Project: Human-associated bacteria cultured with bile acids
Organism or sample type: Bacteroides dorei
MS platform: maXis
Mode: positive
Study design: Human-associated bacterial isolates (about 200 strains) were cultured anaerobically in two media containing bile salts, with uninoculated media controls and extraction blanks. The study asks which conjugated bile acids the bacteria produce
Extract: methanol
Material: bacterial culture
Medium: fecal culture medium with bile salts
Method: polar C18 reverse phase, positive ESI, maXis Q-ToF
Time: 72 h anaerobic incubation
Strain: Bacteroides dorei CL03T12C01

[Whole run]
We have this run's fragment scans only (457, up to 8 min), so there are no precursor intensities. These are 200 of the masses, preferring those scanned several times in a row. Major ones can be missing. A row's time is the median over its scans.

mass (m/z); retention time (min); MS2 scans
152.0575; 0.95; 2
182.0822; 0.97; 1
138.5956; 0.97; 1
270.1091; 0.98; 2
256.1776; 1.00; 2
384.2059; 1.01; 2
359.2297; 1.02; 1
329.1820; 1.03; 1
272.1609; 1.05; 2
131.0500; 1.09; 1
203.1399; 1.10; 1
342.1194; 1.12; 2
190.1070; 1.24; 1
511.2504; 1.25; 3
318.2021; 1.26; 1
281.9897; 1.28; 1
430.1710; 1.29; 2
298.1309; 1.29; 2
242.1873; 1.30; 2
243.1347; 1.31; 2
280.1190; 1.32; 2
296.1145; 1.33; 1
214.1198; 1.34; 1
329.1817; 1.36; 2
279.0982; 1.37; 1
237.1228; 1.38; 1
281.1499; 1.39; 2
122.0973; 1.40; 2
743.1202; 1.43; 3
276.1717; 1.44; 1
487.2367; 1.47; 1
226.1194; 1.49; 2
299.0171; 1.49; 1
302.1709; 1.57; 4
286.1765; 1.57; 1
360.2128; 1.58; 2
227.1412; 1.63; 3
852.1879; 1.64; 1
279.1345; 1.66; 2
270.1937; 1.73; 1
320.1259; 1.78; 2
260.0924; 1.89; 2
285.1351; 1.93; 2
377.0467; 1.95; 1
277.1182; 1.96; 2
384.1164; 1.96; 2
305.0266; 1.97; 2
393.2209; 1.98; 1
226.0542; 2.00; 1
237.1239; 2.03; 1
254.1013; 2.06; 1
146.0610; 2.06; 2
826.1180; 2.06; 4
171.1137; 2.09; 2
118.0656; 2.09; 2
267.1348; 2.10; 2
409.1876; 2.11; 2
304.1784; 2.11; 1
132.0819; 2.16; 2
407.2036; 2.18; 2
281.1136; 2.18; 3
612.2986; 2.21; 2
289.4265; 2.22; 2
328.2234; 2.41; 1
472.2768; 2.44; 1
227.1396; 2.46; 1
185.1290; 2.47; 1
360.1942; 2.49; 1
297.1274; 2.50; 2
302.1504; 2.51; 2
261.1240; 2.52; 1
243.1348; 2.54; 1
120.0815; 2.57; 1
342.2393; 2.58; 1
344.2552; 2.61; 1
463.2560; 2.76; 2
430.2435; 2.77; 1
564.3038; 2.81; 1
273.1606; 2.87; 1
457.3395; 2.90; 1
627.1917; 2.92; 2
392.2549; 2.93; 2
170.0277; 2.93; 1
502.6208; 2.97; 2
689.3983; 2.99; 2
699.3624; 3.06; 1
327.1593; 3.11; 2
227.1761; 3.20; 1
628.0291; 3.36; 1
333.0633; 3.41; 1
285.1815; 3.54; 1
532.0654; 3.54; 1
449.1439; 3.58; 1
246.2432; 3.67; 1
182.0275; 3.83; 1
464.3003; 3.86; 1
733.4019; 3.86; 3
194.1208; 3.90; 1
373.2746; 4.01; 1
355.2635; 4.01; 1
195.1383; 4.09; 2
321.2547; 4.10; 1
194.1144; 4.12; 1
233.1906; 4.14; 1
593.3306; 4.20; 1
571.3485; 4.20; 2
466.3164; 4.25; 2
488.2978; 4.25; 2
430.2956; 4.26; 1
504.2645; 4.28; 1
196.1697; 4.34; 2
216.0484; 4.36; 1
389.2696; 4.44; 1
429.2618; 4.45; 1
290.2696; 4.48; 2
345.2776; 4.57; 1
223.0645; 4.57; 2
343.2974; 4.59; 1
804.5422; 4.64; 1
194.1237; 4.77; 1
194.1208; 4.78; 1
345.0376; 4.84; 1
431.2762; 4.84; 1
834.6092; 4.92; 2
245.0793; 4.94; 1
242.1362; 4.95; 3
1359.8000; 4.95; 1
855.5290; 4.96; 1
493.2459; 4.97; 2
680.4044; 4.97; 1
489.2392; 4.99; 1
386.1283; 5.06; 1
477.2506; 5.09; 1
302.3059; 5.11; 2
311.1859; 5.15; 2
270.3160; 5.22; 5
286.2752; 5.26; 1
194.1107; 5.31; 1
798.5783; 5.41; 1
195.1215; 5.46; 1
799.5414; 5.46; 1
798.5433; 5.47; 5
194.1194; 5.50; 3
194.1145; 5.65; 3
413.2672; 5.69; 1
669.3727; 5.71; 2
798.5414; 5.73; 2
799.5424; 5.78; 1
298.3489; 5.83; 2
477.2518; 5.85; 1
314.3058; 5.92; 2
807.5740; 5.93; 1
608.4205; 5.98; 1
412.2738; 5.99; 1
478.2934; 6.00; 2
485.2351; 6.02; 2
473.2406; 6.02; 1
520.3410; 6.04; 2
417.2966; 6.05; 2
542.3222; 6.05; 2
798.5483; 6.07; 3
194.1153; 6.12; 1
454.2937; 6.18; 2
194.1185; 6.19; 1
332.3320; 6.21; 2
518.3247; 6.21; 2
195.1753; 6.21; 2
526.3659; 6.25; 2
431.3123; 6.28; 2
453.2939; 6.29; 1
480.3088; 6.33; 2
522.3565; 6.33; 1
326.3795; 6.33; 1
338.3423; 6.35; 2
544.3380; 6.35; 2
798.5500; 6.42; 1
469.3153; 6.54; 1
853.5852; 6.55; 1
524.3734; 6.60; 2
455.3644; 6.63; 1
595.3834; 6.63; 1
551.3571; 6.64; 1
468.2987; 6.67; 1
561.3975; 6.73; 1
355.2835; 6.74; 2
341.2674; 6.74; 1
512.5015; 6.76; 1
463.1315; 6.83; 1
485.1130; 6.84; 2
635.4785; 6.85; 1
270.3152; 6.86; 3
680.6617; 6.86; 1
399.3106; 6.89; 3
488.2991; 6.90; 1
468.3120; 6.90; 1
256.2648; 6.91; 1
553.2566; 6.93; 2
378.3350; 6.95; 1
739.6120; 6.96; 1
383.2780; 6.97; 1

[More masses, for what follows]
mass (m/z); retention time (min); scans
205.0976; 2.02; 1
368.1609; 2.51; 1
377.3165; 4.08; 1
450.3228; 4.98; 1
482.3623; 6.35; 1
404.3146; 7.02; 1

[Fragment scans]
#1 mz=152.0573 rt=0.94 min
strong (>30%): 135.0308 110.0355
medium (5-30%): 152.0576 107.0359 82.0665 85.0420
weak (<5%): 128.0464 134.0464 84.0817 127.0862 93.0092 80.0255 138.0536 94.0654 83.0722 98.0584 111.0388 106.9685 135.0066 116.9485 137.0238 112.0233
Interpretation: Level 3: C5H5N5O | [M+H]+ | guanine or isomer | Nc1nc(=O)c2[nH]cnc2[nH]1.
Peaks:
110.0355 C4H4N3O+ (CH2N2 lost)
134.0464 C5H4N5+ (H2O lost)
135.0308 C5H3N4O+ (NH3 lost)
152.0576 C5H6N5O+ precursor

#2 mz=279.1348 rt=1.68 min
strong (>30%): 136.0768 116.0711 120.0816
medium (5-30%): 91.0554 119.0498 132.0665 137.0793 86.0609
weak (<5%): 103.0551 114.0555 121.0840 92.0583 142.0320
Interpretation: Formula C14H18N2O4, ion [M+H]+. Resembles tyrosyl-proline (NC(Cc1ccc(O)cc1)C(=O)N1CCCC1C(=O)O) but not peak for peak; possibly an isomer.
Peaks:
91.0554 C7H7+
114.0555 C5H8NO2+
116.0711 C5H10NO2+
119.0498 C8H7O+
120.0816 C8H10N+
132.0665 C5H10NO3+
136.0768 C8H10NO+

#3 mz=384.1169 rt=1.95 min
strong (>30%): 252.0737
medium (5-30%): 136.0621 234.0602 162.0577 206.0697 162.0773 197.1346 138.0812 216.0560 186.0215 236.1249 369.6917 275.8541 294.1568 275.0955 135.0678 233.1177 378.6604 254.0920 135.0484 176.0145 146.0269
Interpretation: [M+H]+ of C14H17N5O8; best candidate, uncertain: S-N6-succinyladenosine, O=C(O)CC(Nc1ncnc2c1ncn2C1OC(CO)C(O)C1O)C(=O)O. This scan alone may not settle the call.
Peaks:
135.0678 C6H7N4+
206.0697 C10H10N2O3+•
234.0602 C6H10N4O6+•
252.0737 C9H10N5O4+
Candidates for C14H17N5O8 [M+H]+, with the chance of each:
S-N6-succinyladenosine, O=C(O)CC(Nc1ncnc2c1ncn2C1OC(CO)C(O)C1O)C(=O)O: 67%
not listed: 33%

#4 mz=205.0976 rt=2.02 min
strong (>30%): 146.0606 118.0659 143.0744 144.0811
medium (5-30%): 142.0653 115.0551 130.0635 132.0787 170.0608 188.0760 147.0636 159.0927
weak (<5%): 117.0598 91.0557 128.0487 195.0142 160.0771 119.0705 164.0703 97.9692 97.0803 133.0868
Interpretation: [M+H]+ of Tryptophan (C11H12N2O2); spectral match. NC(Cc1c[nH]c2ccccc12)C(=O)O.
Peaks:
115.0551 C9H7+ (C2H6N2O2 lost)
118.0659 C8H8N+ (C3H5NO2 lost)
142.0653 C10H8N+ (CH5NO2 lost)
143.0744 C10H9N+•
144.0811 C10H10N+ (CH3NO2 lost)
146.0606 C9H8NO+ (C2H5NO lost)
159.0927 C10H11N2+ tryptophan immonium
170.0608 C11H8NO+ (H2O + NH3 lost)

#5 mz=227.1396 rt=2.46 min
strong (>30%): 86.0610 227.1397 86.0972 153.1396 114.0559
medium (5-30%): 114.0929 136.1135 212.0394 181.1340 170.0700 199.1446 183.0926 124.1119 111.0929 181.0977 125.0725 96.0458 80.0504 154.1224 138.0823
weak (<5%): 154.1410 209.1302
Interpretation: Tentative: cyclo(L-Leu-L-4-Hyp) (C11H18N2O3, [M+H]+), CC(C)CC1NC(=O)C2CC(O)CN2C1=O, or a close isomer. Belongs to Organic acids and derivatives > Carboxylic acids and derivatives.
Peaks:
80.0504 C5H6N+
86.0610 C4H8NO+
86.0972 C5H12N+
114.0559 C5H8NO2+
124.1119 C8H14N+
136.1135 C9H14N+ (C2H5NO3 lost)
153.1396 C9H17N2+ (C2H2O3 lost)
154.1224 C9H16NO+ (C2H3NO2 lost)
170.0700 C7H10N2O3+•
181.1340 C10H17N2O+ (CH2O2 lost)
199.1446 C10H19N2O2+ (CO lost)
227.1397 C11H19N2O3+ precursor

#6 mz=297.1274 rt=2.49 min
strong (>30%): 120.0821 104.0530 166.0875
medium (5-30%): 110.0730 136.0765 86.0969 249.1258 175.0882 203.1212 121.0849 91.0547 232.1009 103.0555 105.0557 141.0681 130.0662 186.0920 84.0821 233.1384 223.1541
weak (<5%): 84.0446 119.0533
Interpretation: [M+H]+ of C14H20N2O3S; probably H-Met-Phe-OH, CSCCC(N)C(=O)NC(Cc1ccccc1)C(=O)O or a near isomer.
Peaks:
84.0446 C4H6NO+
84.0821 C5H10N+
86.0969 C5H12N+
91.0547 C7H7+
103.0555 C8H7+
104.0530 C4H10NS+
119.0533 C5H11OS+
120.0821 C8H10N+
130.0662 C9H8N+
136.0765 C8H10NO+
166.0875 C9H12NO2+
175.0882 C10H11N2O+
186.0920 C12H12NO+
232.1009 C10H18NO3S+ (C4H3N lost)
249.1258 C13H17N2O3+ (CH4S lost)
Candidates for C14H20N2O3S [M+H]+, with the chance of each:
H-Met-Phe-OH, CSCCC(N)C(=O)NC(Cc1ccccc1)C(=O)O: 47%
not listed: 53%

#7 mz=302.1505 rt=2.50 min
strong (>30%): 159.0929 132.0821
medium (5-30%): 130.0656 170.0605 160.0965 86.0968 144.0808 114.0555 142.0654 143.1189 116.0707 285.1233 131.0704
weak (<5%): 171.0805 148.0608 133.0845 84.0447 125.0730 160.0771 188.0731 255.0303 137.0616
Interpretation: [M+H]+ of C16H19N3O3; probably trp-pro, NC(Cc1c[nH]c2ccccc12)C(=O)N1CCCC1C(=O)O or a near isomer. Class: Carboxylic acids and derivatives.
Peaks:
86.0968 C5H12N+
114.0555 C5H8NO2+
116.0707 C5H10NO2+
130.0656 C9H8N+
132.0821 C9H10N+
142.0654 C10H8N+
143.1189 C7H15N2O+
144.0808 C10H10N+
159.0929 C10H11N2+
170.0605 C11H8NO+
171.0805 C12H11O+
285.1233 C16H17N2O3+ (NH3 lost)

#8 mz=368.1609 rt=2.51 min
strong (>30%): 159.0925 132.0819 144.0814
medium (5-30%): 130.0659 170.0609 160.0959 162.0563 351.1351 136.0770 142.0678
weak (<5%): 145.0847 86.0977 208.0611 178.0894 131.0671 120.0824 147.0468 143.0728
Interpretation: Tentatively Tryptophyltyrosine, NC(Cc1c[nH]c2ccccc12)C(=O)NC(Cc1ccc(O)cc1)C(=O)O or a related isomer (C20H21N3O4, [M+H]+). Class: Carboxylic acids and derivatives.
Peaks:
130.0659 C9H8N+
132.0819 C9H10N+
136.0770 C8H10NO+
144.0814 C10H10N+
159.0925 C10H11N2+
162.0563 C9H8NO2+
170.0609 C11H8NO+
351.1351 C20H19N2O4+ (NH3 lost)

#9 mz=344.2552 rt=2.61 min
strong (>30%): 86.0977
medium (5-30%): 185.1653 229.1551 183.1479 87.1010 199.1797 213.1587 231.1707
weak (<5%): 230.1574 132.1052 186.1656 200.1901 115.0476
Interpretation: Tentatively Leu-Val-Ile, CCC(C)C(NC(=O)C(NC(=O)C(N)CC(C)C)C(C)C)C(=O)O or a related isomer (C17H33N3O4, [M+H]+).
Peaks:
86.0977 C5H12N+
185.1653 C10H21N2O+
229.1551 C11H21N2O3+
231.1707 C11H23N2O3+

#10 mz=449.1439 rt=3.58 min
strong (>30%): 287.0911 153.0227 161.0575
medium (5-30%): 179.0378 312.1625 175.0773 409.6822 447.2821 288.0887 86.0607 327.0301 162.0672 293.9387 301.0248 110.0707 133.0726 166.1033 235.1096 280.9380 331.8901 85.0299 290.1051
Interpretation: Tentatively Isosakuranin, COc1ccc(C2CC(=O)c3c(O)cc(OC4OC(CO)C(O)C(O)C4O)cc3O2)cc1 or a related isomer (C22H24O10, [M+H]+). Some main peaks are unassigned, so the spectrum may be mixed.

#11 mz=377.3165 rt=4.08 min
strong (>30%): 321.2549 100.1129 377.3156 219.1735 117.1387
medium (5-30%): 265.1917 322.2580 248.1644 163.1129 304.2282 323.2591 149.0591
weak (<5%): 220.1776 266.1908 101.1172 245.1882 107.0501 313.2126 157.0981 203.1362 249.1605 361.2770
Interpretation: [M+H]+ of C23H40N2O2, probably CC(C)(C)c1cc(CCC(=O)NCCCCCCN)cc(C(C)(C)C)c1O. Class: Benzene and substituted derivatives.
Peaks:
100.1129 C6H14N+
117.1387 C6H17N2+
163.1129 C11H15O+
248.1644 C15H22NO2+
265.1917 C15H25N2O2+
304.2282 C19H30NO2+ (C4H11N lost)
321.2549 C19H33N2O2+ (C4H8 lost)
377.3156 C23H41N2O2+ precursor
Candidates for C23H40N2O2 [M+H]+, with the chance of each:
CC(C)(C)c1cc(CCC(=O)NCCCCCCN)cc(C(C)(C)C)c1O: 78%
not listed: 22%

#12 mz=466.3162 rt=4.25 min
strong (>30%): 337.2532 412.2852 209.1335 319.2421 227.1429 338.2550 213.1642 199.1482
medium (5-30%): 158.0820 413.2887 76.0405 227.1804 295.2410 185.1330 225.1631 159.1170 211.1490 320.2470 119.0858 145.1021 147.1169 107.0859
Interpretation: C26H43NO6, seen as [M+H]+. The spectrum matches glycocholic acid, CC(CCC(=O)NCC(=O)O)C1CCC2C3C(O)CC4CC(O)CCC4(C)C3CC(O)C12C (MSI level 2).
Peaks:
76.0405 C2H6NO2+
107.0859 C8H11+
119.0858 C9H11+
145.1021 C11H13+
147.1169 C11H15+
158.0820 C7H12NO3+
159.1170 C12H15+
185.1330 C14H17+
199.1482 C15H19+
209.1335 C16H17+
211.1490 C16H19+
213.1642 C16H21+
227.1429 C16H19O+
227.1804 C17H23+
319.2421 C24H31+
337.2532 C24H33O+
412.2852 C26H38NO3+ (3 H2O lost)

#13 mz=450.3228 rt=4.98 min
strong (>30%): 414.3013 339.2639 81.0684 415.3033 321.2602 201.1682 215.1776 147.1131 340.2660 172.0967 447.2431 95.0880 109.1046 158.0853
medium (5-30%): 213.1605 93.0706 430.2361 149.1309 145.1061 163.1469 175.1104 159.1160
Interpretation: [M+H]+ of C26H43NO5; probably glycodeoxycholic acid, CC(CCC(=O)NCC(=O)O)C1CCC2C3CCC4CC(O)CCC4(C)C3CC(O)C12C or a near isomer. Some main peaks are unassigned, so the spectrum may be mixed.

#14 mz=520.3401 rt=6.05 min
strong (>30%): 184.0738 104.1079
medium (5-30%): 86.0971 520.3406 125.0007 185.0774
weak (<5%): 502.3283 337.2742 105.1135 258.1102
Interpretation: LPC 18:2, C26H50NO7P, [M+H]+; lysophosphatidylcholine by its class-specific fragments.
Peaks:
86.0971 C5H12N+
104.1079 C5H14NO+
125.0007 C2H6O4P+
184.0738 C5H15NO4P+
520.3406 C26H51NO7P+ precursor

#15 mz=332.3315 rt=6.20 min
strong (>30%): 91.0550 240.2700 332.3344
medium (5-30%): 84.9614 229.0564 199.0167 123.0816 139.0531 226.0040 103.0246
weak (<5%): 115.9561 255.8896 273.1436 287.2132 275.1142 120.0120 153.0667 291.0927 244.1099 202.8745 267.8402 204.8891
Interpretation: Tentatively Benzyl-dimethyl-tetradecylammonium, CCCCCCCCCCCCCC[N+](C)(C)Cc1ccccc1 or a related isomer (C23H42N, [M]+).
Peaks:
91.0550 C7H7+
240.2700 C16H34N+ (C7H8 lost)
332.3344 C23H42N+ precursor

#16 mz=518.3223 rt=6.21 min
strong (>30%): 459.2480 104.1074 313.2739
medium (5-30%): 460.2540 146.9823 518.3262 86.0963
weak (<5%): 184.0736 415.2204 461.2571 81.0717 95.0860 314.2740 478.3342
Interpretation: C24H50NO7P, [M+Na]+: LPC 16:0 or an isomer (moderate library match). The spectrum gives chain length, not branching or attachment site. Compound class: lysophosphatidylcholine.
Peaks:
86.0963 C5H12N+
95.0860 C7H11+
104.1074 C5H14NO+
146.9823 C2H5NaO4P+
313.2739 C19H37O3+
459.2480 C21H41NaO7P+ (C3H9N lost)
518.3262 C24H50NNaO7P+ precursor

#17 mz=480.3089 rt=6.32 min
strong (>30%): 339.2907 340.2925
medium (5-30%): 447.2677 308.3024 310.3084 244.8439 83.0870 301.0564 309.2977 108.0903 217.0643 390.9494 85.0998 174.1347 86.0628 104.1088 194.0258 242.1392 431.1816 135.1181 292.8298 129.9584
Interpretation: Fragments are those of a lysophosphatidylethanolamine. Mass fits LPE 18:1, C23H46NO7P, as [M+H]+. The chain is known only by its carbons and double bonds.
Peaks:
135.1181 C10H15+
217.0643 C9H14O4P+
242.1392 C12H20NO4+
339.2907 C21H39O3+

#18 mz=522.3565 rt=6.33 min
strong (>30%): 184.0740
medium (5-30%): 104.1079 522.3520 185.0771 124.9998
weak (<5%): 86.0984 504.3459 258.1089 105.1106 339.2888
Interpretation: [M+H]+ of LPC 18:1, C26H52NO7P (rule-based lipid annotation).
Peaks:
104.1079 C5H14NO+
124.9998 C2H6O4P+
184.0740 C5H15NO4P+
522.3520 C26H53NO7P+ precursor

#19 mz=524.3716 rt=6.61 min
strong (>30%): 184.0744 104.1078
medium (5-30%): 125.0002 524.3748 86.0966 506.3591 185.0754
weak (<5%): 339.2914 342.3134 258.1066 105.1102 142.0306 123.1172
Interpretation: Fragments are those of a lysophosphatidylcholine. Mass fits LPC 18:0, C26H54NO7P, as [M+H]+.
Peaks:
86.0966 C5H12N+
104.1078 C5H14NO+
125.0002 C2H6O4P+
184.0744 C5H15NO4P+
339.2914 C21H39O3+
524.3748 C26H55NO7P+ precursor

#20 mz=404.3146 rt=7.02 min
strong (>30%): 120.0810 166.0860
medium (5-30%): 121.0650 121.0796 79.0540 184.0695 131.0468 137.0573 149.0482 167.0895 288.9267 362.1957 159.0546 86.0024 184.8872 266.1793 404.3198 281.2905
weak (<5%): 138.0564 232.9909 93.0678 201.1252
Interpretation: Tentatively Phe-C16:0, CCCCCCCCCCCCCCCC(=O)NC(Cc1ccccc1)C(=O)O or a related isomer (C25H41NO3, [M+H]+). Class: Carboxylic acids and derivatives.
Peaks:
79.0540 C6H7+
120.0810 C8H10N+
121.0650 C8H9O+
138.0564 C7H8NO2+
166.0860 C9H12NO2+
404.3198 C25H42NO3+ precursor

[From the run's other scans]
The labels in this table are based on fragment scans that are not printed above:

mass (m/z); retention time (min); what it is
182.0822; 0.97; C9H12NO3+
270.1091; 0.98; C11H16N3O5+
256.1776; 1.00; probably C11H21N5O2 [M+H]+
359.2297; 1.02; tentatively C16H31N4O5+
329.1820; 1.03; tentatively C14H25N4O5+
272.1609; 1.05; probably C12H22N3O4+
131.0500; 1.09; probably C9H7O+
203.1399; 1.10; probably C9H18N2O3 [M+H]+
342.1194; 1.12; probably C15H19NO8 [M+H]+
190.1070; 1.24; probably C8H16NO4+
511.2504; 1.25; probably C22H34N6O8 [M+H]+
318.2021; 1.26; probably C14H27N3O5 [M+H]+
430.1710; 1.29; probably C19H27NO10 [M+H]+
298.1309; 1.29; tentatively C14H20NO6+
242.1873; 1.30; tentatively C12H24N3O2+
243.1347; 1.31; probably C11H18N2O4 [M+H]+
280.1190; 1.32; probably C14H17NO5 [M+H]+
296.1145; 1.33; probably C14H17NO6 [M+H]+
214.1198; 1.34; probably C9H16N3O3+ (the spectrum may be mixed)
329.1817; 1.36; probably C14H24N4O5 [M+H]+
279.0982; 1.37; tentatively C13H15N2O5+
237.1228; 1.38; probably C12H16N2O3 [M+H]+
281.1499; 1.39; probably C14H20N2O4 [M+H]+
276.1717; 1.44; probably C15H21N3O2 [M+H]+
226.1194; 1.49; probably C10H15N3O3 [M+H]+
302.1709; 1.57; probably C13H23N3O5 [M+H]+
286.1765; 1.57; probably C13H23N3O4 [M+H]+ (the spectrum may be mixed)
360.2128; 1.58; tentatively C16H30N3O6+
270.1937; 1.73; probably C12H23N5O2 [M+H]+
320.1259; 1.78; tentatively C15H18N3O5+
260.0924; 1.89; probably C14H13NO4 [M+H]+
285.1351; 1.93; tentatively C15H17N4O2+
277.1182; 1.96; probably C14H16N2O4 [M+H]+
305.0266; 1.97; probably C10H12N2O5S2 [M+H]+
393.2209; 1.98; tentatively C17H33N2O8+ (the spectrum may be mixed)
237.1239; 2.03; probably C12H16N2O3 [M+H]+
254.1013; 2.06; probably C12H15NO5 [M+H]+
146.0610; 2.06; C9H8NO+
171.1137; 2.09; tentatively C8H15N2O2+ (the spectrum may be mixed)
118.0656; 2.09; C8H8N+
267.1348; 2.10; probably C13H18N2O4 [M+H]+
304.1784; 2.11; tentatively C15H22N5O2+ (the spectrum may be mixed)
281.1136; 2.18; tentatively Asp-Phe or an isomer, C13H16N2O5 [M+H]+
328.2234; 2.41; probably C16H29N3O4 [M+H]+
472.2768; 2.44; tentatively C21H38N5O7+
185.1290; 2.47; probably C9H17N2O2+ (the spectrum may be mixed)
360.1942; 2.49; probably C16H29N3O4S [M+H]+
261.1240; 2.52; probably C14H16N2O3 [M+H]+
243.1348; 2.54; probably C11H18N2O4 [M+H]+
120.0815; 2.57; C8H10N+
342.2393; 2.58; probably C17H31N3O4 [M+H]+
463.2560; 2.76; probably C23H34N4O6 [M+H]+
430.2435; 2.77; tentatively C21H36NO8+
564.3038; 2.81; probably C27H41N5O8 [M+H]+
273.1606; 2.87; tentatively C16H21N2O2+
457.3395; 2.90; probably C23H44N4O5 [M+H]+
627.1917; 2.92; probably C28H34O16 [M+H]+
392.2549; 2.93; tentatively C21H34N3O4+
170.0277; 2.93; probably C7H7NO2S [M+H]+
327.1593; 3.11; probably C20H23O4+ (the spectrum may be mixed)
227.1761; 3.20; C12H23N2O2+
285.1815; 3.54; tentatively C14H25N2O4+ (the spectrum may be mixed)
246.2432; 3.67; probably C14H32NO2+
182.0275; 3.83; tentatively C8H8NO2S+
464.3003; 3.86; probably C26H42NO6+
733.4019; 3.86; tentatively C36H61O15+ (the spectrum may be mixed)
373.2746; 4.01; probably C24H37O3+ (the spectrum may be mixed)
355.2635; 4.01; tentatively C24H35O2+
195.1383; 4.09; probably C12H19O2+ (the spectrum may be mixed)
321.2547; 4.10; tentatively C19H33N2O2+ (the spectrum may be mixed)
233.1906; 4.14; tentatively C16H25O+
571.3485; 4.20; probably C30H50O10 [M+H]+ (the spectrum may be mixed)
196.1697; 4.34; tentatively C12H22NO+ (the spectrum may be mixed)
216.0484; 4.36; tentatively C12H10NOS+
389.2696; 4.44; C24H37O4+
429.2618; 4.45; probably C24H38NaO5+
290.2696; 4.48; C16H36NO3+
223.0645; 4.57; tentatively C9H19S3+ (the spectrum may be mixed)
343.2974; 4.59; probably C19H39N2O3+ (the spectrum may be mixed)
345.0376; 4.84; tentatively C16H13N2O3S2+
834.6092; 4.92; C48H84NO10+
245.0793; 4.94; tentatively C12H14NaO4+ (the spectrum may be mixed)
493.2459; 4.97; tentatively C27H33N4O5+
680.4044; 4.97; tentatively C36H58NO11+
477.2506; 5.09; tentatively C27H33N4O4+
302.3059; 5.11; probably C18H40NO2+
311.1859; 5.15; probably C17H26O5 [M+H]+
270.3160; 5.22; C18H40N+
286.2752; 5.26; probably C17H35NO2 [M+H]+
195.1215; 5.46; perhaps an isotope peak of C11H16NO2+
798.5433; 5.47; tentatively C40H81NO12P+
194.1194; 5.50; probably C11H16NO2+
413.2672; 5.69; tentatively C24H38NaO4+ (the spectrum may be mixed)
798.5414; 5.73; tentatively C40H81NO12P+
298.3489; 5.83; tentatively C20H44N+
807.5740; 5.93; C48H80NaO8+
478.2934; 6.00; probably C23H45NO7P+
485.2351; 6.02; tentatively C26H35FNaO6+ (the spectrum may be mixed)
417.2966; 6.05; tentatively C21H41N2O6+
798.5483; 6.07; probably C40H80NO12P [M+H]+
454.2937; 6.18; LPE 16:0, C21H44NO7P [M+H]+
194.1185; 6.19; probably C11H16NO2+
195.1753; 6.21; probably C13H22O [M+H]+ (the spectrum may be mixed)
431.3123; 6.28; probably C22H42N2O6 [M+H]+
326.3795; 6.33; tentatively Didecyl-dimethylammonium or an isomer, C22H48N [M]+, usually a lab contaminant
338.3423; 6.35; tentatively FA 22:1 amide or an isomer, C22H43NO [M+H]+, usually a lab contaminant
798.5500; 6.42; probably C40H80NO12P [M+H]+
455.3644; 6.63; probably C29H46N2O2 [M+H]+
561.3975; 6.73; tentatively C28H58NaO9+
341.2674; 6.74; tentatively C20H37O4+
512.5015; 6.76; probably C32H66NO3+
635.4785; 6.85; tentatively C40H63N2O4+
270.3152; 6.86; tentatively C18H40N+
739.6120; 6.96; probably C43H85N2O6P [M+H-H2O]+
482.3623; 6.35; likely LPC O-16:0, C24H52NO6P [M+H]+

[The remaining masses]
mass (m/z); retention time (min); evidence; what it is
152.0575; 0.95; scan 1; tentatively guanine or an isomer, C5H5N5O [M+H]+
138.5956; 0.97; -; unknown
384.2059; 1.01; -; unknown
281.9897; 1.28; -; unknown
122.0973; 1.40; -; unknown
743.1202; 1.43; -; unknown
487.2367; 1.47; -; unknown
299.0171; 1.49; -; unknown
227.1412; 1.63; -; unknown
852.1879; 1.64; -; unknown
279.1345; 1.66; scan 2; tentatively tyrosyl-proline or an isomer, C14H18N2O4 [M+H]+
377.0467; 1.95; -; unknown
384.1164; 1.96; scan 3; tentatively S-N6-succinyladenosine, C14H17N5O8 [M+H]+
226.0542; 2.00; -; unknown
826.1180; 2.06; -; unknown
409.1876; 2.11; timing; probably [2M+H]+ of the molecule that gives 205.0976 (putatively Tryptophan)
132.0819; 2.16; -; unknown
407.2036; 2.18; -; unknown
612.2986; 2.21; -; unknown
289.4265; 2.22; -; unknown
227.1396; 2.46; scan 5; tentatively cyclo(L-Leu-L-4-Hyp) or an isomer, C11H18N2O3 [M+H]+
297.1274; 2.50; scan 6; likely H-Met-Phe-OH or an isomer, C14H20N2O3S [M+H]+
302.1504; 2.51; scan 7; likely trp-pro or an isomer, C16H19N3O3 [M+H]+
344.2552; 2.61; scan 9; tentatively Leu-Val-Ile or an isomer, C17H33N3O4 [M+H]+
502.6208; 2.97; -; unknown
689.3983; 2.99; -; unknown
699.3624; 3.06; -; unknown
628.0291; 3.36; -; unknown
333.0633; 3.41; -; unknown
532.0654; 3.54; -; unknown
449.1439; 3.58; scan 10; tentatively Isosakuranin or an isomer, C22H24O10 [M+H]+ (the spectrum may be mixed)
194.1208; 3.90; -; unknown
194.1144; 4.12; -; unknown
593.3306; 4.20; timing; probably [M+Na]+ of the molecule that gives 571.3485 (C30H50O10)
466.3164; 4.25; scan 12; putatively glycocholic acid, C26H43NO6 [M+H]+
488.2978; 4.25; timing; probably [M+Na]+ of the molecule that gives 466.3164 (putatively glycocholic acid)
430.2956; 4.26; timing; probably [M+H-2H2O]+ of the molecule that gives 466.3164 (putatively glycocholic acid)
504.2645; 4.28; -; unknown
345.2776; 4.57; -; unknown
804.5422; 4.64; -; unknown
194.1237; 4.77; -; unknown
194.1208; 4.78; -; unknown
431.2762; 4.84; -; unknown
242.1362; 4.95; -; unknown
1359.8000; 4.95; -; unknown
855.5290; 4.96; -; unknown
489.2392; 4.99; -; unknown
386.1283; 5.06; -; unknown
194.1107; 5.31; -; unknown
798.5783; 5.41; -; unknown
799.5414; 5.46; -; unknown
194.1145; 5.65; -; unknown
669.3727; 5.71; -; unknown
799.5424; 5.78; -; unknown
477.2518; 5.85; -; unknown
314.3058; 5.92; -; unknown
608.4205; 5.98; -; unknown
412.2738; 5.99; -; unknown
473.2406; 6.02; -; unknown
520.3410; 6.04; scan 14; LPC 18:2, C26H50NO7P [M+H]+
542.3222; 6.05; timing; probably [M+Na]+ of the molecule that gives 520.3410 (LPC 18:2)
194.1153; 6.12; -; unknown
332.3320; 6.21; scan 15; tentatively Benzyl-dimethyl-tetradecylammonium or an isomer, C23H42N [M]+, usually a lab contaminant
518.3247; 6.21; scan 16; tentatively LPC 16:0 or an isomer, C24H50NO7P [M+Na]+
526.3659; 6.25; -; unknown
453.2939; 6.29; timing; probably [M+Na]+ of the molecule that gives 431.3123 (C22H42N2O6)
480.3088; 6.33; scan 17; LPE 18:1, C23H46NO7P [M+H]+
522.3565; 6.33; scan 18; LPC 18:1, C26H52NO7P [M+H]+
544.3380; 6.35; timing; probably [M+Na]+ of the molecule that gives 522.3565 (LPC 18:1)
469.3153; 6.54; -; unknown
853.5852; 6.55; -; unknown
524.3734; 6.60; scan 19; LPC 18:0, C26H54NO7P [M+H]+
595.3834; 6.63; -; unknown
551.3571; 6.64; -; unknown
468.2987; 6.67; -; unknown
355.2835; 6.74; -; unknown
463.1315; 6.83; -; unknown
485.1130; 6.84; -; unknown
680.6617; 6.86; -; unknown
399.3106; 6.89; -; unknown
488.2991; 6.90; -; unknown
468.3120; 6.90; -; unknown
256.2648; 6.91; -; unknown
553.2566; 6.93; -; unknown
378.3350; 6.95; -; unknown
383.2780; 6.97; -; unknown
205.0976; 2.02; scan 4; putatively Tryptophan, C11H12N2O2 [M+H]+
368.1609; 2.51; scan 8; tentatively Tryptophyltyrosine or an isomer, C20H21N3O4 [M+H]+
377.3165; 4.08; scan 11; likely CC(C)(C)c1cc(CCC(=O)NCCCCCCN)cc(C(C)(C)C)c1O, C23H40N2O2 [M+H]+, usually a lab contaminant
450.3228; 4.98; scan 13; likely glycodeoxycholic acid or an isomer, C26H43NO5 [M+H]+ (the spectrum may be mixed)
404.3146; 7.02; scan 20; tentatively Phe-C16:0 or an isomer, C25H41NO3 [M+H]+

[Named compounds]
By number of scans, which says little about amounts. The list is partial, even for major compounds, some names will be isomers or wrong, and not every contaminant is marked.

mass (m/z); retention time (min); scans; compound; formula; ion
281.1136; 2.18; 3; tentatively Asp-Phe or an isomer; C13H16N2O5; [M+H]+
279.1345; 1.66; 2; tentatively tyrosyl-proline or an isomer; C14H18N2O4; [M+H]+
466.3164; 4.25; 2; putatively glycocholic acid; C26H43NO6; [M+H]+
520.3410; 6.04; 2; LPC 18:2; C26H50NO7P; [M+H]+
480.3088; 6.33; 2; LPE 18:1; C23H46NO7P; [M+H]+
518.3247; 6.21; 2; tentatively LPC 16:0 or an isomer; C24H50NO7P; [M+Na]+
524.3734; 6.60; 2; LPC 18:0; C26H54NO7P; [M+H]+
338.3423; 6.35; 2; tentatively FA 22:1 amide or an isomer, usually a lab contaminant; C22H43NO; [M+H]+
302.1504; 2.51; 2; likely trp-pro or an isomer; C16H19N3O3; [M+H]+
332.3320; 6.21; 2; tentatively Benzyl-dimethyl-tetradecylammonium or an isomer, usually a lab contaminant; C23H42N; [M]+
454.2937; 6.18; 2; LPE 16:0; C21H44NO7P; [M+H]+
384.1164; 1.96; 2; tentatively S-N6-succinyladenosine; C14H17N5O8; [M+H]+
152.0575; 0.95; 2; tentatively guanine or an isomer; C5H5N5O; [M+H]+
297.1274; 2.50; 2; likely H-Met-Phe-OH or an isomer; C14H20N2O3S; [M+H]+
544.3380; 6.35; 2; LPC 18:1; C26H52NO7P; probably [M+Na]+
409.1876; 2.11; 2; putatively Tryptophan; C11H12N2O2; probably [2M+H]+
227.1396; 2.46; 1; tentatively cyclo(L-Leu-L-4-Hyp) or an isomer; C11H18N2O3; [M+H]+
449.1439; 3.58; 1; tentatively Isosakuranin or an isomer (the spectrum may be mixed); C22H24O10; [M+H]+
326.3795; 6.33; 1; tentatively Didecyl-dimethylammonium or an isomer, usually a lab contaminant; C22H48N; [M]+
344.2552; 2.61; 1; tentatively Leu-Val-Ile or an isomer; C17H33N3O4; [M+H]+
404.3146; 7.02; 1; tentatively Phe-C16:0 or an isomer; C25H41NO3; [M+H]+
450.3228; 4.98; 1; likely glycodeoxycholic acid or an isomer (the spectrum may be mixed); C26H43NO5; [M+H]+
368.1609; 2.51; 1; tentatively Tryptophyltyrosine or an isomer; C20H21N3O4; [M+H]+
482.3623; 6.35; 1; likely LPC O-16:0; C24H52NO6P; [M+H]+
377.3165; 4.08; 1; likely CC(C)(C)c1cc(CCC(=O)NCCCCCCN)cc(C(C)(C)C)c1O, usually a lab contaminant; C23H40N2O2; [M+H]+